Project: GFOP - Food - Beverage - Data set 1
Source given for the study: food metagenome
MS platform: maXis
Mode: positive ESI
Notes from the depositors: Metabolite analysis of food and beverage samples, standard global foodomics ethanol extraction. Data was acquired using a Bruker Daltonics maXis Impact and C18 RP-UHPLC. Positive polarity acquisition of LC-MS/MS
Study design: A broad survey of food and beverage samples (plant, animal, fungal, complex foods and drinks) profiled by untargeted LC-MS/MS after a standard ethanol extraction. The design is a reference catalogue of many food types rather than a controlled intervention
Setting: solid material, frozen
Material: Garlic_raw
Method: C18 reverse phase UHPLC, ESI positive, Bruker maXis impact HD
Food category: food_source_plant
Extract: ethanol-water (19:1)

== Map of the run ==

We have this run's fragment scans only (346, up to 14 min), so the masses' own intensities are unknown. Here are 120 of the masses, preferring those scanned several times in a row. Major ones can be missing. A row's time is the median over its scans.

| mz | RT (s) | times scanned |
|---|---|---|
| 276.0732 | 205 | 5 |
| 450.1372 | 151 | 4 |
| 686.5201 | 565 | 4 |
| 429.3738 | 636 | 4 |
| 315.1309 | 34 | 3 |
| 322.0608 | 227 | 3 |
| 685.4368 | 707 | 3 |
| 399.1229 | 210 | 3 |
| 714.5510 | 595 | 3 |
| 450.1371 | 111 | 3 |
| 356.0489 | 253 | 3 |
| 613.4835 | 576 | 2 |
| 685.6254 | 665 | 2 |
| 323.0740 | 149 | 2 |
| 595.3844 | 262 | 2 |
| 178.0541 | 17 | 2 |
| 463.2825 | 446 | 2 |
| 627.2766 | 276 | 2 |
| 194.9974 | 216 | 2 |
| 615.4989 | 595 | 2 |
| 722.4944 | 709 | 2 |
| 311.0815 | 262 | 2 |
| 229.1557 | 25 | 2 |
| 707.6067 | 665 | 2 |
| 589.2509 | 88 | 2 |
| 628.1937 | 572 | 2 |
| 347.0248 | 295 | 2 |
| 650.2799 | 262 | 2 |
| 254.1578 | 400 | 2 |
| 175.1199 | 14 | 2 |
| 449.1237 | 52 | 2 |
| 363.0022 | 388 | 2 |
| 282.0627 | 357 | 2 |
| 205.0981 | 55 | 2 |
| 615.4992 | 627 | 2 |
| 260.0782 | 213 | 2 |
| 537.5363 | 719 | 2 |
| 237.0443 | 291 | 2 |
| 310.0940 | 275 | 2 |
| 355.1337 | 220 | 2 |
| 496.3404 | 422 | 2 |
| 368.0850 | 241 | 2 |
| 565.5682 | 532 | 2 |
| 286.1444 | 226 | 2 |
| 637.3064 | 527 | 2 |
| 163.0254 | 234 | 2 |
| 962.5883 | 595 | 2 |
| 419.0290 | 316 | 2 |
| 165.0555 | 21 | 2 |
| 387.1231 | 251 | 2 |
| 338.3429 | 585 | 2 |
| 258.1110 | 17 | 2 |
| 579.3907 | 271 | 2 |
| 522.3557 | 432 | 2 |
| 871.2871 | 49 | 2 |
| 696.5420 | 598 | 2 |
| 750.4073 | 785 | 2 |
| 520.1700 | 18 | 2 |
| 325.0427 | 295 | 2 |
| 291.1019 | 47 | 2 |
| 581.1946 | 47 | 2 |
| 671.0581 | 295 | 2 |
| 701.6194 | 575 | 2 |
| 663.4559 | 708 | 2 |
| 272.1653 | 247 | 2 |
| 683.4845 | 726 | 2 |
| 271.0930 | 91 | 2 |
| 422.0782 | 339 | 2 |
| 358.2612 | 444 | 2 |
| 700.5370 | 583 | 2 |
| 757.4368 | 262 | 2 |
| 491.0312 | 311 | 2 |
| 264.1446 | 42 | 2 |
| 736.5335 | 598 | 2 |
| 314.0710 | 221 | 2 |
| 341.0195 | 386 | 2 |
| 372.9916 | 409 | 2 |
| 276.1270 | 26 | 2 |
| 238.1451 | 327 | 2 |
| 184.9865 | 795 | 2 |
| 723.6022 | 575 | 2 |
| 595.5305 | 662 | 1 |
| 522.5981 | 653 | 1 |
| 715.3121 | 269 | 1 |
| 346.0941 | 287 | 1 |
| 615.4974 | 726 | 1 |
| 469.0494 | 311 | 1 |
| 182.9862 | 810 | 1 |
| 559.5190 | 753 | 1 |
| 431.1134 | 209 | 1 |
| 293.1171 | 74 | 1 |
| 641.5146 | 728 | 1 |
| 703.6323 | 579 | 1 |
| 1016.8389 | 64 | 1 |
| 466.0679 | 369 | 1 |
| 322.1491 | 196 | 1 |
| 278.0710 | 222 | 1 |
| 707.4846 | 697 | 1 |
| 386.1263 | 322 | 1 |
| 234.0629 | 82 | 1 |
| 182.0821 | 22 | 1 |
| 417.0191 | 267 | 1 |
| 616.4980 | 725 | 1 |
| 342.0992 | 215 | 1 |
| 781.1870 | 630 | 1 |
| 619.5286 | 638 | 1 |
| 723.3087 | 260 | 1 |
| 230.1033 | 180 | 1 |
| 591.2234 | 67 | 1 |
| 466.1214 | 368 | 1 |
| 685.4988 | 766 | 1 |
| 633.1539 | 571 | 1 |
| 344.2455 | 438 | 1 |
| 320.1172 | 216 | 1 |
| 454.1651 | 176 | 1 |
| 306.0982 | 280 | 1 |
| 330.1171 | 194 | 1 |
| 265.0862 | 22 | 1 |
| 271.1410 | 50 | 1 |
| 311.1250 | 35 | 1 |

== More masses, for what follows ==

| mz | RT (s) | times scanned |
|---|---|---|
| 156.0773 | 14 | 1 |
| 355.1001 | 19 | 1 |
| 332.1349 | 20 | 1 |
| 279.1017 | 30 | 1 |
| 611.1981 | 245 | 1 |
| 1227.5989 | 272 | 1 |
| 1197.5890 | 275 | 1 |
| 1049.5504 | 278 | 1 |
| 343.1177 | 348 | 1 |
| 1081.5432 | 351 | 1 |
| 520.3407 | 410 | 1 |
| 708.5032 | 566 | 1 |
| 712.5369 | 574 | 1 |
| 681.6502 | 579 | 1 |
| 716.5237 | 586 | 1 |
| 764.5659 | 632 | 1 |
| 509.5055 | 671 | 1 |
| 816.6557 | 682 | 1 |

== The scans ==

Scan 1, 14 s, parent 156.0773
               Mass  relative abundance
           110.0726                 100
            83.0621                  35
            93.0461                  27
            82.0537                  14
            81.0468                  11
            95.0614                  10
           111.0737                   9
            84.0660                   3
Neutral formula C6H9N3O2 ([M+H]+); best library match histidine, SMILES NC(Cc1cnc[nH]1)C(=O)O.
Fragment ions:
- 83.0621 = C4H7N2+ from *Cc1cnc[nH]1
- 93.0461 = C5H5N2+ (CH5NO2 lost)
- 95.0614 = C5H7N2+ (CH3NO2 lost)
- 110.0726 = C5H8N3+ histidine immonium

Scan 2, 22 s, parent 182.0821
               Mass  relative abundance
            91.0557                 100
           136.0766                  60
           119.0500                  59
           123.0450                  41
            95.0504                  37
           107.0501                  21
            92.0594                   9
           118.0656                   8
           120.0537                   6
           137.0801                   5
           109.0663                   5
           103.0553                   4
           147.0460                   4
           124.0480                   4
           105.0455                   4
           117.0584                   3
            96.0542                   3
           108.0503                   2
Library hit: Tyrosine; C9H11NO3; [M+H]+; NC(Cc1ccc(O)cc1)C(=O)O. Ambiguous: 3-Hydroxyphenylalanine (NC(Cc1cccc(O)c1)C(=O)O) fits too.
Fragment ions:
- 91.0557 = C7H7+ (C2H5NO3 lost)
- 95.0504 = C6H7O+ (C3H5NO2 lost)
- 103.0553 = C8H7+ (CH5NO3 lost)
- 107.0501 = C7H7O+ (C2H5NO2 lost)
- 109.0663 = C7H9O+ (C2H3NO2 lost)
- 118.0656 = C8H8N+ (CH2O2 + H2O lost)
- 119.0500 = C8H7O+ (CH5NO2 lost)
- 123.0450 = C7H7O2+ (C2H5NO lost)
- 136.0766 = C8H10NO+ (CH2O2 lost)
- 147.0460 = C9H7O2+ (H2O + NH3 lost)

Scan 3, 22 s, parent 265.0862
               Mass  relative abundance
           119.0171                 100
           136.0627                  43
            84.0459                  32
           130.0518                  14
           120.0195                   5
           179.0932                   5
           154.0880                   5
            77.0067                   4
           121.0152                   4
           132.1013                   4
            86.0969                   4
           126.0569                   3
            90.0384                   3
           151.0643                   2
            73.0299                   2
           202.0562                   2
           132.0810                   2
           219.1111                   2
Tentatively Glutamyl-S-methylcysteine, CSCC(NC(=O)CCC(N)C(=O)O)C(=O)O (C9H16N2O5S, [M+H]+). Class: Carboxylic acids and derivatives.
Possible structures for C9H16N2O5S [M+H]+ (probability):
- Glutamyl-S-methylcysteine, CSCC(NC(=O)CCC(N)C(=O)O)C(=O)O 0.70
- other 0.30
Fragment ions:
- 84.0459 = C4H6NO+ (C5H11NO4S lost)
- 119.0171 = C4H7O2S+ (C5H10N2O3 lost)
- 130.0518 = C5H8NO3+ (C4H9NO2S lost)
- 154.0880 = C8H12NO2+ (CH5NO3S lost)
- 179.0932 = C7H15O5+ (C2H2N2S lost)

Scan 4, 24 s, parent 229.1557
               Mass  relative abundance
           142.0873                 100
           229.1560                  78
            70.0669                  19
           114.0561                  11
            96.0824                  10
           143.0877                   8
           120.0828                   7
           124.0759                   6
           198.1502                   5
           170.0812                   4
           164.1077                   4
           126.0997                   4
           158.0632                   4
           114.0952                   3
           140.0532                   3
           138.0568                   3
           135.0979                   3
Tentatively Tmap, CC(C(=O)N1CCCC1C(=O)[O-])[N+](C)(C)C (C11H21N2O3, [M]+).
Possible structures (probability):
- Tmap, CC(C(=O)N1CCCC1C(=O)[O-])[N+](C)(C)C as [M]+ 0.66
- C[N+](C)(C)CCC(=O)N1CCCC1C(=O)O as [M]+ (in silico) 0.03
- other 0.31
Fragment ions:
- 96.0824 = C6H10N+ (C5H11NO3 lost)
- 114.0561 = C5H8NO2+ (C6H13NO lost)
- 124.0759 = C7H10NO+ (C4H11NO2 lost)
- 142.0873 = C7H12NO2+ (C4H9NO lost)
- 170.0812 = C8H12NO3+ (C3H9N lost)
- 229.1560 = C11H21N2O3+ (precursor)

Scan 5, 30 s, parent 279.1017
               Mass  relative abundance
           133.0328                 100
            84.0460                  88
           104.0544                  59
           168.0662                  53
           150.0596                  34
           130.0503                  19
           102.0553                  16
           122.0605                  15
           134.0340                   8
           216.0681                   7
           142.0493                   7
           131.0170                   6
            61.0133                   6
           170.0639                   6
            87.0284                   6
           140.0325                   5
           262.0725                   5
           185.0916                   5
[M+H]+ of C10H18N2O5S. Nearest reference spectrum gamma-Glutamylmethionine, CSCCC(N=C(O)CCC(N)C(=O)O)C(=O)O; the fit is partial, so an isomer is as likely.
Fragment ions:
- 84.0460 = C4H6NO+ (C6H13NO4S lost)
- 102.0553 = C4H8NO2+ (C6H11NO3S lost)
- 104.0544 = C4H10NS+ (C6H9NO5 lost)
- 122.0605 = C7H8NO+
- 130.0503 = C5H8NO3+ (C5H11NO2S lost)
- 131.0170 = C5H7O2S+ (C5H12N2O3 lost)
- 133.0328 = C5H9O2S+ (C5H10N2O3 lost)
- 150.0596 = C5H12NO2S+ (C5H7NO3 lost)
- 168.0662 = C8H10NO3+
- 170.0639 = C8H12NOS+ (C2H7NO4 lost)

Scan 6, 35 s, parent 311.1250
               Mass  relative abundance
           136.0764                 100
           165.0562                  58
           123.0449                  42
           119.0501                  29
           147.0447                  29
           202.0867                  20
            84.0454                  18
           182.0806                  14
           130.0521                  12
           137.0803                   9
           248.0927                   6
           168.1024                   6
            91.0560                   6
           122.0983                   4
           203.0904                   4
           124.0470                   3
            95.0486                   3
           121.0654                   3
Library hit: Glutamyltyrosine; C14H18N2O6; [M+H]+; NC(CCC(=O)NC(Cc1ccc(O)cc1)C(=O)O)C(=O)O.
Fragment ions:
- 84.0454 = C4H6NO+
- 95.0486 = C6H7O+ from *c1ccc(O)cc1
- 119.0501 = C8H7O+ (C6H12N2O5 lost)
- 123.0449 = C7H7O2+ (C7H12N2O4 lost)
- 136.0764 = C8H10NO+ tyrosine immonium
- 147.0447 = C9H7O2+ (C5H12N2O4 lost)
- 165.0562 = C9H9O3+ from *C(Cc1ccc(O)cc1)C(=O)O
- 202.0867 = C12H12NO2+ (C2H7NO4 lost)
- 248.0927 = C13H14NO4+ (CH5NO2 lost)

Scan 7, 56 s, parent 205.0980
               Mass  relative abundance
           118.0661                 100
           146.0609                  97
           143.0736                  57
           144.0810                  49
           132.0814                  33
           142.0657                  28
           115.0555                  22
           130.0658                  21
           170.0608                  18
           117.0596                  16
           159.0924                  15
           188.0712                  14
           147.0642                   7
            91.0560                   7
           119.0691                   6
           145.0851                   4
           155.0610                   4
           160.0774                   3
Neutral formula C11H12N2O2 ([M+H]+); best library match Tryptophan, SMILES C(c1c[nH]c2ccccc12)C(N)C(=O)O.
Fragment ions:
- 91.0560 = C7H7+ (C4H6N2O2 lost)
- 115.0555 = C9H7+ (C2H6N2O2 lost)
- 118.0661 = C8H8N+ from *c1c[nH]c2ccccc12
- 130.0658 = C9H8N+ indolylmethyl (quinolinium)
- 132.0814 = C9H10N+ from *Cc1c[nH]c2ccccc12
- 142.0657 = C10H8N+ (CH5NO2 lost)
- 143.0736 = C10H9N+•
- 144.0810 = C10H10N+ (CH3NO2 lost)
- 146.0609 = C9H8NO+ (C2H5NO lost)
- 159.0924 = C10H11N2+ tryptophan immonium
- 170.0608 = C11H8NO+ (H2O + NH3 lost)
- 188.0712 = C11H10NO2+ (NH3 lost)

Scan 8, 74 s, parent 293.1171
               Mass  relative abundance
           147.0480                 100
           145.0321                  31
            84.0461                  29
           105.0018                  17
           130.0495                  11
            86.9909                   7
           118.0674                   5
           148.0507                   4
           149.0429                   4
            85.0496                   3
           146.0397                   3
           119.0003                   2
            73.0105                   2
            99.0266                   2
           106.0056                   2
Likely CCCSCC(NC(=O)CCC(N)C(=O)O)C(=O)O (C11H20N2O5S, [M+H]+). Class: Carboxylic acids and derivatives.
Possible structures for C11H20N2O5S [M+H]+ (probability):
- CCCSCC(NC(=O)CCC(N)C(=O)O)C(=O)O 0.73
- other 0.27
Fragment ions:
- 84.0461 = C4H6NO+
- 86.9909 = C3H3OS+
- 105.0018 = C3H5O2S+ (C8H16N2O3 lost)
- 130.0495 = C5H8NO3+ from *C(=O)CCC(N)C(=O)O
- 145.0321 = C6H9O2S+ (C5H12N2O3 lost)
- 147.0480 = C6H11O2S+ from *C(CSCCC)C(=O)O

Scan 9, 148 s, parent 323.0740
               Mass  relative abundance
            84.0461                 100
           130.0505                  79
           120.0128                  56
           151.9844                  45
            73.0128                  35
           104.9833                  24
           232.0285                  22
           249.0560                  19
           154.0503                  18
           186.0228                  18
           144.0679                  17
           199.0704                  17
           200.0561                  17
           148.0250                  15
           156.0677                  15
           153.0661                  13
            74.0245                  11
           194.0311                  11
Tentatively gamma-glutamyl-S-allylmercaptocysteine, C=CCSSCC(NC(=O)CCC(N)C(=O)O)C(=O)O (C11H18N2O5S2, [M+H]+).
Possible structures for C11H18N2O5S2 [M+H]+ (probability):
- gamma-glutamyl-S-allylmercaptocysteine, C=CCSSCC(NC(=O)CCC(N)C(=O)O)C(=O)O 0.68
- other 0.32
Fragment ions:
- 74.0245 = C2H4NO2+
- 84.0461 = C4H6NO+
- 120.0128 = C3H6NO2S+
- 130.0505 = C5H8NO3+ (C6H11NO2S2 lost)
- 144.0679 = C9H8N2+•
- 151.9844 = C3H6NO2S2+ (C8H13NO3 lost)
- 153.0661 = C7H9N2O2+ (C4H10O3S2 lost)
- 154.0503 = C7H8NO3+ (C4H11NO2S2 lost)
- 186.0228 = C7H8NO3S+ (C4H11NO2S lost)
- 194.0311 = C6H12NO2S2+ (C5H7NO3 lost)
- 232.0285 = C8H10NO5S+ (C3H9NS lost)
- 249.0560 = C8H13N2O5S+ (C3H6S lost)

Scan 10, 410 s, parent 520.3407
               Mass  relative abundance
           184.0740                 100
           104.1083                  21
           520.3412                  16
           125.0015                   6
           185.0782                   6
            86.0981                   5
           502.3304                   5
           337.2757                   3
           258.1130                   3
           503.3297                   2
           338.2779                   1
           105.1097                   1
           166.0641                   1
Level 3: LPC 18:2 | C26H50NO7P | [M+H]+. The chain is known only by its carbons and double bonds.
Fragment ions:
- 86.0981 = C5H12N+
- 104.1083 = C5H14NO+
- 125.0015 = C2H6O4P+
- 184.0740 = C5H15NO4P+
- 502.3304 = C26H49NO6P+ (H2O lost)
- 520.3412 = C26H51NO7P+ (precursor)

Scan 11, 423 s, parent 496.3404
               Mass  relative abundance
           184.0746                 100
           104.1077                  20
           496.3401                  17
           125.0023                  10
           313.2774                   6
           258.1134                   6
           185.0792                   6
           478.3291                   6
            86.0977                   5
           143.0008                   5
Fragments are those of a lysophosphatidylcholine. Mass fits LPC 16:0, C24H50NO7P, as [M+H]+.
Fragment ions:
- 86.0977 = C5H12N+
- 104.1077 = C5H14NO+
- 184.0746 = C5H15NO4P+
- 313.2774 = C19H37O3+ (C5H14NO4P lost)
- 478.3291 = C24H49NO6P+ (H2O lost)
- 496.3401 = C24H51NO7P+ (precursor)

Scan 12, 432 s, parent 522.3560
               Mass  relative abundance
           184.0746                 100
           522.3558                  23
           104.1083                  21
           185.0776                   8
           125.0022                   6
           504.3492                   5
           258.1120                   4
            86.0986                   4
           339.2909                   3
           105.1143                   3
lysophosphatidylcholine; LPC 18:1; C26H52NO7P; [M+H]+. Double-bond position and branching are not determined.
Fragment ions:
- 104.1083 = C5H14NO+
- 184.0746 = C5H15NO4P+
- 258.1120 = C8H21NO6P+
- 504.3492 = C26H51NO6P+ (H2O lost)
- 522.3558 = C26H53NO7P+ (precursor)

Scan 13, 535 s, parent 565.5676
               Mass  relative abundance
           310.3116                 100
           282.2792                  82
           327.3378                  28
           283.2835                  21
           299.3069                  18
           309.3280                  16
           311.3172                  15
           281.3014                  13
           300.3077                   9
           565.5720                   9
[M+H]+ of C36H72N2O2; a weak lead is N-[2-(hexadecanoylamino)ethyl]octadecanamide, CCCCCCCCCCCCCCCCCC(=O)NCCNC(=O)CCCCCCCCCCCCCCC or something close to it.
Possible structures for C36H72N2O2 [M+H]+ (probability):
- N-[2-(hexadecanoylamino)ethyl]octadecanamide, CCCCCCCCCCCCCCCCCC(=O)NCCNC(=O)CCCCCCCCCCCCCCC 0.43
- other 0.57
Fragment ions:
- 282.2792 = C18H36NO+
- 299.3069 = C18H39N2O+
- 309.3280 = C20H41N2+
- 310.3116 = C20H40NO+
- 327.3378 = C20H43N2O+
- 565.5720 = C36H73N2O2+ (precursor)

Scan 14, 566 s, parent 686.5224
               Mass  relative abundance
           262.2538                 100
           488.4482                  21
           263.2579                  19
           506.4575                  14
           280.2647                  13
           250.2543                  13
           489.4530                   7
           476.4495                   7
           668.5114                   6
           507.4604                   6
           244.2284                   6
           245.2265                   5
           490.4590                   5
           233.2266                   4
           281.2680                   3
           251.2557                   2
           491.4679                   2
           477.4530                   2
Tentatively the lipid HexCer 32:2;O3 (C38H71NO9, [M+H]+).
Fragment ions:
- 233.2266 = C17H29+
- 244.2284 = C14H30NO2+
- 245.2265 = C18H29+
- 250.2543 = C17H32N+
- 262.2538 = C18H32N+
- 280.2647 = C18H34NO+
- 476.4495 = C31H58NO2+
- 488.4482 = C32H58NO2+ (C6H14O7 lost)
- 506.4575 = C32H60NO3+ (C6H12O6 lost)
- 668.5114 = C38H70NO8+ (H2O lost)

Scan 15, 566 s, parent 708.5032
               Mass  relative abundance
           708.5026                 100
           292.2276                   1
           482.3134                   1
Appears at about the same time as scan 14, and the two masses fit one molecule, C38H71NO9, as [M+H]+ there and [M+Na]+ here. Going by this scan only: Tentatively the lipid LPC 32:6 (C40H70NO7P, [M+H]+). A better scan would help confirm this.
Fragment ions:
- 292.2276 = C18H30NO2+
- 708.5026 = C40H71NO7P+ (precursor)

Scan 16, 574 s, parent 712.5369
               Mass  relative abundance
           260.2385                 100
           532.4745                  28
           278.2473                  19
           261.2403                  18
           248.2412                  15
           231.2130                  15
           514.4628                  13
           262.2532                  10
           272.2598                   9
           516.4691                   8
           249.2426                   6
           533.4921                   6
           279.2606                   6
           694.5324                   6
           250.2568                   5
Tentatively the lipid HexCer 34:3;O3 (C40H73NO9, [M+H]+).
Fragment ions:
- 231.2130 = C17H27+
- 260.2385 = C18H30N+
- 262.2532 = C18H32N+
- 272.2598 = C16H34NO2+
- 514.4628 = C34H60NO2+ (C6H14O7 lost)
- 516.4691 = C30H62NO5+ (C10H12O4 lost)
- 532.4745 = C34H62NO3+ (C6H12O6 lost)
- 533.4921 = C35H65O3+ (C5H9NO6 lost)
- 694.5324 = C40H72NO8+ (H2O lost)

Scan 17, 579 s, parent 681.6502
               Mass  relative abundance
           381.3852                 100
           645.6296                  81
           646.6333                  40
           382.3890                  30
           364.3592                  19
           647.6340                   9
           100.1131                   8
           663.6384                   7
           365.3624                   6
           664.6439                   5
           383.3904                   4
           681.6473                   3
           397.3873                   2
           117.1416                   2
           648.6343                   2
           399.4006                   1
[M+H]+ of C42H84N2O4; a weak lead is CCCCCCC(O)CCCCCCCCCCC(=O)NCCCCCCNC(=O)CCCCCCCCCCC(O)CCCCCC or something close to it.
Fragment ions:
- 100.1131 = C6H14N+
- 364.3592 = C24H46NO+
- 381.3852 = C24H49N2O+
- 645.6296 = C42H81N2O2+ (2 H2O lost)
- 681.6473 = C42H85N2O4+ (precursor)

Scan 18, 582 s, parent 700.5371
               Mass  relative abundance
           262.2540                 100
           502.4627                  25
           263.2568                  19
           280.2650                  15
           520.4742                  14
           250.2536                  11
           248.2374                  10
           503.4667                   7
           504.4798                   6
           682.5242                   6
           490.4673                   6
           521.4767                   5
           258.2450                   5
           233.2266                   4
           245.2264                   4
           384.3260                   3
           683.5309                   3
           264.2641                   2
Lipid HexCer 33:2;O3 (C39H73NO9, [M+H]+); chains and positions are not fixed.
Fragment ions:
- 233.2266 = C17H29+
- 248.2374 = C17H30N+
- 250.2536 = C17H32N+
- 258.2450 = C15H32NO2+
- 262.2540 = C18H32N+
- 280.2650 = C18H34NO+
- 490.4673 = C32H60NO2+
- 502.4627 = C33H60NO2+ (C6H14O7 lost)
- 504.4798 = C33H62NO2+ (C6H12O7 lost)
- 520.4742 = C33H62NO3+ (C6H12O6 lost)
- 682.5242 = C39H72NO8+ (H2O lost)

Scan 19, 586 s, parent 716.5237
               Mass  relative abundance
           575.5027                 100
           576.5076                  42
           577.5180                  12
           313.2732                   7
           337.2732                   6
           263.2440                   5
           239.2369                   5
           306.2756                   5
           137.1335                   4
Level 3: PE 34:2 | C39H74NO8P | [M+H]+.
Fragment ions:
- 239.2369 = C16H31O+
- 575.5027 = C37H67O4+ (C2H8NO4P lost)

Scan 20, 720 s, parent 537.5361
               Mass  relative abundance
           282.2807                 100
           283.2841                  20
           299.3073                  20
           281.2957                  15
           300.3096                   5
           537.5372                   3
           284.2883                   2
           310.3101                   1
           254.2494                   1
[M+H]+ of C34H68N2O2; a weak lead is N-[2-(hexadecanoylamino)ethyl]hexadecanamide, CCCCCCCCCCCCCCCC(=O)NCCNC(=O)CCCCCCCCCCCCCCC or something close to it.
Fragment ions:
- 281.2957 = C18H37N2+
- 282.2807 = C18H36NO+
- 299.3073 = C18H39N2O+
- 537.5372 = C34H69N2O2+ (precursor)

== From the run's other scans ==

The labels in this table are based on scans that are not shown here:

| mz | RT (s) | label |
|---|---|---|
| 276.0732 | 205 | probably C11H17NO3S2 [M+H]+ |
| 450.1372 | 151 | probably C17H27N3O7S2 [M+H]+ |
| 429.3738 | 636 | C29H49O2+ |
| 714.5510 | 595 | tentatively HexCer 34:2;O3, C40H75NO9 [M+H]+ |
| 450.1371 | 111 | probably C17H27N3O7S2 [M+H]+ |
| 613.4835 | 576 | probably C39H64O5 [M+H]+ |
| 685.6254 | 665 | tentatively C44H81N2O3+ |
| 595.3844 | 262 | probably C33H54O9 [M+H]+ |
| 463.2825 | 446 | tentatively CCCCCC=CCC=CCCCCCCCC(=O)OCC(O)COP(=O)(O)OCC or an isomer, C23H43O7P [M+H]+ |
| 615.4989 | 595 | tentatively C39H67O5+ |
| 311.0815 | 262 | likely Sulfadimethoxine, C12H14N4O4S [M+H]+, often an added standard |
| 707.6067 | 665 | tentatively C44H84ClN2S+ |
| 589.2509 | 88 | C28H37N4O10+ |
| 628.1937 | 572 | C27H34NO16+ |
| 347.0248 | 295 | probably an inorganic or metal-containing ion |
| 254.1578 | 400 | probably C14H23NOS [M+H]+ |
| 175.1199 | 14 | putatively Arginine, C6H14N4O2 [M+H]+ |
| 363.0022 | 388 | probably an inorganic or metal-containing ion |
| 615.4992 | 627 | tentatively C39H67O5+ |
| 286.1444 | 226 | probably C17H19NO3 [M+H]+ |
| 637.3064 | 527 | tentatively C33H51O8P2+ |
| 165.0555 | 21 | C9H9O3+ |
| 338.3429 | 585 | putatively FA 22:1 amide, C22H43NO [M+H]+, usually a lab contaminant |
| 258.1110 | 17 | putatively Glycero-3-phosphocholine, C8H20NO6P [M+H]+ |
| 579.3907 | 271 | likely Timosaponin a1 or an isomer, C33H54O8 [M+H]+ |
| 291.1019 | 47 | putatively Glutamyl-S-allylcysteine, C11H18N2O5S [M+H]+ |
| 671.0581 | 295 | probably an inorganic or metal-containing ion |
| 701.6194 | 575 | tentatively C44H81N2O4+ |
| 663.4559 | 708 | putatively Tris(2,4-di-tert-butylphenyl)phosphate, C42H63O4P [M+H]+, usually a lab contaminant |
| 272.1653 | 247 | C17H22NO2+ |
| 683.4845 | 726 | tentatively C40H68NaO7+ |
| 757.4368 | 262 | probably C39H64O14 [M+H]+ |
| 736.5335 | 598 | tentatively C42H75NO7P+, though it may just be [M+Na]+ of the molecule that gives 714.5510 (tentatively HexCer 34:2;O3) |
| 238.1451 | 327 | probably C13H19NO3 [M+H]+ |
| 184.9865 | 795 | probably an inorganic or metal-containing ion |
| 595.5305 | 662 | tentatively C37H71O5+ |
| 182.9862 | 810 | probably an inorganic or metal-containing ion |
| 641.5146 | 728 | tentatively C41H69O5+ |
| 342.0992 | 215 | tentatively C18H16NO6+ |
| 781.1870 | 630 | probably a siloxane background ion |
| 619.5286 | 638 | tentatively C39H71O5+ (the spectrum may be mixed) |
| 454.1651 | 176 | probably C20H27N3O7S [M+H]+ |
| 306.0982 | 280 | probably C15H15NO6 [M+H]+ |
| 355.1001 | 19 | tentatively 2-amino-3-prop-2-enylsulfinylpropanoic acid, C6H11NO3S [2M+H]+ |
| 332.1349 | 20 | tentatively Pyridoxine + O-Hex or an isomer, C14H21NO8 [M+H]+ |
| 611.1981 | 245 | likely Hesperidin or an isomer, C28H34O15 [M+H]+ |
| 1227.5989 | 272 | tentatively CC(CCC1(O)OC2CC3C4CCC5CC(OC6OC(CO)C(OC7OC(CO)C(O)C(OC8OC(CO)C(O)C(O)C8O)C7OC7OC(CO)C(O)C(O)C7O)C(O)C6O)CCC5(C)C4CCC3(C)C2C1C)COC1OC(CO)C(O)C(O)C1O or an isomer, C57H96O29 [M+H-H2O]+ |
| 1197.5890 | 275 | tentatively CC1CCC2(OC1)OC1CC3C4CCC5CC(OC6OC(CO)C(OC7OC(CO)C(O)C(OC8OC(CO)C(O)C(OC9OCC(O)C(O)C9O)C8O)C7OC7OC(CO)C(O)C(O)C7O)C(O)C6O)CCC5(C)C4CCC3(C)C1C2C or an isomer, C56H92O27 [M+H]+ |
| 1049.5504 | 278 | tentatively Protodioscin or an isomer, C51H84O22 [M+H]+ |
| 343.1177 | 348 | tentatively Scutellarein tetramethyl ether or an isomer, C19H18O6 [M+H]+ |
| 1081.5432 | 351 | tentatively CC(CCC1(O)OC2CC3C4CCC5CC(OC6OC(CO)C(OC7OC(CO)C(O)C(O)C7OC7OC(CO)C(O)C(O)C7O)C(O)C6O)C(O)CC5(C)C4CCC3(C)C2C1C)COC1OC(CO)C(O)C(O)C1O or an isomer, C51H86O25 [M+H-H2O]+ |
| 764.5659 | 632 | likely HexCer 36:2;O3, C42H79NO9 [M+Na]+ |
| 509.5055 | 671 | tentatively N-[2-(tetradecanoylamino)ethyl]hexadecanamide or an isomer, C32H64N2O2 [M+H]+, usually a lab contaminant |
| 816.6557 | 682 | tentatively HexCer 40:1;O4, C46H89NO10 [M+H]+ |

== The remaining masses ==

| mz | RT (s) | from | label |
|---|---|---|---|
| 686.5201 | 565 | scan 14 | tentatively HexCer 32:2;O3, C38H71NO9 [M+H]+ |
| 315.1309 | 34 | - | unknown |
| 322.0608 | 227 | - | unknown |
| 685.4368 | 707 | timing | probably [M+Na]+ of the molecule that gives 663.4559 (putatively Tris(2,4-di-tert-butylphenyl)phosphate), usually a lab contaminant |
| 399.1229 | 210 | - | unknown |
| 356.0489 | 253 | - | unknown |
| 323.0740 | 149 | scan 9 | tentatively gamma-glutamyl-S-allylmercaptocysteine, C11H18N2O5S2 [M+H]+ |
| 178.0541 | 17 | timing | probably [M+H]+ of the molecule that gives 355.1001 (tentatively 2-amino-3-prop-2-enylsulfinylpropanoic acid) |
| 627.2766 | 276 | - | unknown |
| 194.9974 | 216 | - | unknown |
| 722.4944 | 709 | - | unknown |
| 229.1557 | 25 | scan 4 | tentatively Tmap, C11H21N2O3 [M]+ |
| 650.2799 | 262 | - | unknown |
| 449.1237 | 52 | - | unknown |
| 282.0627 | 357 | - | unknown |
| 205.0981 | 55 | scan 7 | putatively Tryptophan, C11H12N2O2 [M+H]+ |
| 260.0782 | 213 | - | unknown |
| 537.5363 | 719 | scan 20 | tentatively N-[2-(hexadecanoylamino)ethyl]hexadecanamide or an isomer, C34H68N2O2 [M+H]+, usually a lab contaminant |
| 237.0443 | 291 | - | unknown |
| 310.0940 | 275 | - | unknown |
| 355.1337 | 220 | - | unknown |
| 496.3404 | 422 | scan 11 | LPC 16:0, C24H50NO7P [M+H]+ |
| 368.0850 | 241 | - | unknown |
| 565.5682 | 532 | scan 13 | tentatively N-[2-(hexadecanoylamino)ethyl]octadecanamide or an isomer, C36H72N2O2 [M+H]+, usually a lab contaminant |
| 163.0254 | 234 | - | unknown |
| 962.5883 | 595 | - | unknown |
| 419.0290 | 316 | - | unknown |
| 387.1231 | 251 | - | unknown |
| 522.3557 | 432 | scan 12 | LPC 18:1, C26H52NO7P [M+H]+ |
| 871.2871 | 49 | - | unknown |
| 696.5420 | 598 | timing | probably [M+H-H2O]+ of the molecule that gives 714.5510 (tentatively HexCer 34:2;O3) |
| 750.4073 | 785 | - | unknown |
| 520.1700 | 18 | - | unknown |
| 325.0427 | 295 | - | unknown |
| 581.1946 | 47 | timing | probably [2M+H]+ of the molecule that gives 291.1019 (putatively Glutamyl-S-allylcysteine) |
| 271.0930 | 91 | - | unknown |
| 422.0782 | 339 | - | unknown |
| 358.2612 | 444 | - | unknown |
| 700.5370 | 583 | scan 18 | HexCer 33:2;O3, C39H73NO9 [M+H]+ |
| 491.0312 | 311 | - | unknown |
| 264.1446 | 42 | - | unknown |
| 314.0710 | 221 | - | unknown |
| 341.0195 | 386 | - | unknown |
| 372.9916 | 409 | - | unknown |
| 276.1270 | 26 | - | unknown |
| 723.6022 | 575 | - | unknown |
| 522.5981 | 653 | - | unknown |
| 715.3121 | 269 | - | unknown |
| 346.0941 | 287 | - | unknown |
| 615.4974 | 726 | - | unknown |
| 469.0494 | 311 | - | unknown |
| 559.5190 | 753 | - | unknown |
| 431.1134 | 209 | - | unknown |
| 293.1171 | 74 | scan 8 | likely CCCSCC(NC(=O)CCC(N)C(=O)O)C(=O)O, C11H20N2O5S [M+H]+ |
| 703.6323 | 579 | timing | probably [M+Na]+ of the molecule that gives 681.6502 (C42H84N2O4), usually a lab contaminant |
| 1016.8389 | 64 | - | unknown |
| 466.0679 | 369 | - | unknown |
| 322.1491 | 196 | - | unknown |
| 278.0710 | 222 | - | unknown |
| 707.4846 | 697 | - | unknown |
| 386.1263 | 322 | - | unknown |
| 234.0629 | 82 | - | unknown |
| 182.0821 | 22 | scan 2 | putatively Tyrosine or an isomer, C9H11NO3 [M+H]+ |
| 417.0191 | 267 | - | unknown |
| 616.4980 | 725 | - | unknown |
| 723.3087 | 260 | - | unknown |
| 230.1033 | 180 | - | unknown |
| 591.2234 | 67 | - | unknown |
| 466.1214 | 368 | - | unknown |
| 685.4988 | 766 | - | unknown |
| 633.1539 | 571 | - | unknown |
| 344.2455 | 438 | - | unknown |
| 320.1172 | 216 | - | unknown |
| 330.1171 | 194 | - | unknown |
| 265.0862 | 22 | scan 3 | tentatively Glutamyl-S-methylcysteine, C9H16N2O5S [M+H]+ |
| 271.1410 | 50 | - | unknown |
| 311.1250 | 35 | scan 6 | putatively Glutamyltyrosine, C14H18N2O6 [M+H]+ |
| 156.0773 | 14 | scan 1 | putatively histidine, C6H9N3O2 [M+H]+ |
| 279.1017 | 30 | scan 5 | tentatively gamma-Glutamylmethionine or an isomer, C10H18N2O5S [M+H]+ |
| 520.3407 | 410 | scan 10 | LPC 18:2, C26H50NO7P [M+H]+ |
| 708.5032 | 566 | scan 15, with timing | tentatively LPC 32:6, C40H70NO7P [M+H]+, though it may just be [M+Na]+ of the molecule that gives 686.5201 (tentatively HexCer 32:2;O3) |
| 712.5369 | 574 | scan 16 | tentatively HexCer 34:3;O3, C40H73NO9 [M+H]+ |
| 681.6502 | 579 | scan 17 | tentatively CCCCCCC(O)CCCCCCCCCCC(=O)NCCCCCCNC(=O)CCCCCCCCCCC(O)CCCCCC or an isomer, C42H84N2O4 [M+H]+, usually a lab contaminant |
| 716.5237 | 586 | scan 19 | PE 34:2, C39H74NO8P [M+H]+ |

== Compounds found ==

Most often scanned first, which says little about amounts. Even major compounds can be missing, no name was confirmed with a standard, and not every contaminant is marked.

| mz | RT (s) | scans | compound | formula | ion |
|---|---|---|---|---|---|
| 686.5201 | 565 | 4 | tentatively HexCer 32:2;O3 | C38H71NO9 | [M+H]+ |
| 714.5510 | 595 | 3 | tentatively HexCer 34:2;O3 | C40H75NO9 | [M+H]+ |
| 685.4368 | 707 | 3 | putatively Tris(2,4-di-tert-butylphenyl)phosphate, usually a lab contaminant | C42H63O4P | probably [M+Na]+ |
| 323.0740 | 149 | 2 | tentatively gamma-glutamyl-S-allylmercaptocysteine | C11H18N2O5S2 | [M+H]+ |
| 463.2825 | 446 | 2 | tentatively CCCCCC=CCC=CCCCCCCCC(=O)OCC(O)COP(=O)(O)OCC or an isomer | C23H43O7P | [M+H]+ |
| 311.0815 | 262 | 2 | likely Sulfadimethoxine, often an added standard | C12H14N4O4S | [M+H]+ |
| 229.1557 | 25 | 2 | tentatively Tmap | C11H21N2O3 | [M]+ |
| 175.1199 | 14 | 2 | putatively Arginine | C6H14N4O2 | [M+H]+ |
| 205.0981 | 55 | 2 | putatively Tryptophan | C11H12N2O2 | [M+H]+ |
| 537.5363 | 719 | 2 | tentatively N-[2-(hexadecanoylamino)ethyl]hexadecanamide or an isomer, usually a lab contaminant | C34H68N2O2 | [M+H]+ |
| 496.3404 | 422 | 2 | LPC 16:0 | C24H50NO7P | [M+H]+ |
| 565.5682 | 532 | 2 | tentatively N-[2-(hexadecanoylamino)ethyl]octadecanamide or an isomer, usually a lab contaminant | C36H72N2O2 | [M+H]+ |
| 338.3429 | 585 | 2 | putatively FA 22:1 amide, usually a lab contaminant | C22H43NO | [M+H]+ |
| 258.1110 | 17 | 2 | putatively Glycero-3-phosphocholine | C8H20NO6P | [M+H]+ |
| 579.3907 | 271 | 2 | likely Timosaponin a1 or an isomer | C33H54O8 | [M+H]+ |
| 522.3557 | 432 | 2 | LPC 18:1 | C26H52NO7P | [M+H]+ |
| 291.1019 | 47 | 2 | putatively Glutamyl-S-allylcysteine | C11H18N2O5S | [M+H]+ |
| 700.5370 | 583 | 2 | HexCer 33:2;O3 | C39H73NO9 | [M+H]+ |
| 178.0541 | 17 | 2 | tentatively 2-amino-3-prop-2-enylsulfinylpropanoic acid | C6H11NO3S | probably [M+H]+ |
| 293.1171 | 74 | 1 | likely CCCSCC(NC(=O)CCC(N)C(=O)O)C(=O)O | C11H20N2O5S | [M+H]+ |
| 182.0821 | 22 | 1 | putatively Tyrosine or an isomer | C9H11NO3 | [M+H]+ |
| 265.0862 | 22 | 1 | tentatively Glutamyl-S-methylcysteine | C9H16N2O5S | [M+H]+ |
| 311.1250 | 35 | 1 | putatively Glutamyltyrosine | C14H18N2O6 | [M+H]+ |
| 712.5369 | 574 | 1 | tentatively HexCer 34:3;O3 | C40H73NO9 | [M+H]+ |
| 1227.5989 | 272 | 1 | tentatively CC(CCC1(O)OC2CC3C4CCC5CC(OC6OC(CO)C(OC7OC(CO)C(O)C(OC8OC(CO)C(O)C(O)C8O)C7OC7OC(CO)C(O)C(O)C7O)C(O)C6O)CCC5(C)C4CCC3(C)C2C1C)COC1OC(CO)C(O)C(O)C1O or an isomer | C57H96O29 | [M+H-H2O]+ |
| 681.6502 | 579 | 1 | tentatively CCCCCCC(O)CCCCCCCCCCC(=O)NCCCCCCNC(=O)CCCCCCCCCCC(O)CCCCCC or an isomer, usually a lab contaminant | C42H84N2O4 | [M+H]+ |
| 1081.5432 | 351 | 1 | tentatively CC(CCC1(O)OC2CC3C4CCC5CC(OC6OC(CO)C(OC7OC(CO)C(O)C(O)C7OC7OC(CO)C(O)C(O)C7O)C(O)C6O)C(O)CC5(C)C4CCC3(C)C2C1C)COC1OC(CO)C(O)C(O)C1O or an isomer | C51H86O25 | [M+H-H2O]+ |
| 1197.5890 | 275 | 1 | tentatively CC1CCC2(OC1)OC1CC3C4CCC5CC(OC6OC(CO)C(OC7OC(CO)C(O)C(OC8OC(CO)C(O)C(OC9OCC(O)C(O)C9O)C8O)C7OC7OC(CO)C(O)C(O)C7O)C(O)C6O)CCC5(C)C4CCC3(C)C1C2C or an isomer | C56H92O27 | [M+H]+ |
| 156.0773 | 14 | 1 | putatively histidine | C6H9N3O2 | [M+H]+ |
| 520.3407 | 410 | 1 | LPC 18:2 | C26H50NO7P | [M+H]+ |
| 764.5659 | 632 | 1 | likely HexCer 36:2;O3 | C42H79NO9 | [M+Na]+ |
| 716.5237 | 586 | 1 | PE 34:2 | C39H74NO8P | [M+H]+ |
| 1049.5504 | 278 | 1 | tentatively Protodioscin or an isomer | C51H84O22 | [M+H]+ |
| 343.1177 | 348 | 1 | tentatively Scutellarein tetramethyl ether or an isomer | C19H18O6 | [M+H]+ |
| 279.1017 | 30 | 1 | tentatively gamma-Glutamylmethionine or an isomer | C10H18N2O5S | [M+H]+ |
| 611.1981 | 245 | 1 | likely Hesperidin or an isomer | C28H34O15 | [M+H]+ |
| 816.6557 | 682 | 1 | tentatively HexCer 40:1;O4 | C46H89NO10 | [M+H]+ |
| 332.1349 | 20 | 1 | tentatively Pyridoxine + O-Hex or an isomer | C14H21NO8 | [M+H]+ |
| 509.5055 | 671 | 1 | tentatively N-[2-(tetradecanoylamino)ethyl]hexadecanamide or an isomer, usually a lab contaminant | C32H64N2O2 | [M+H]+ |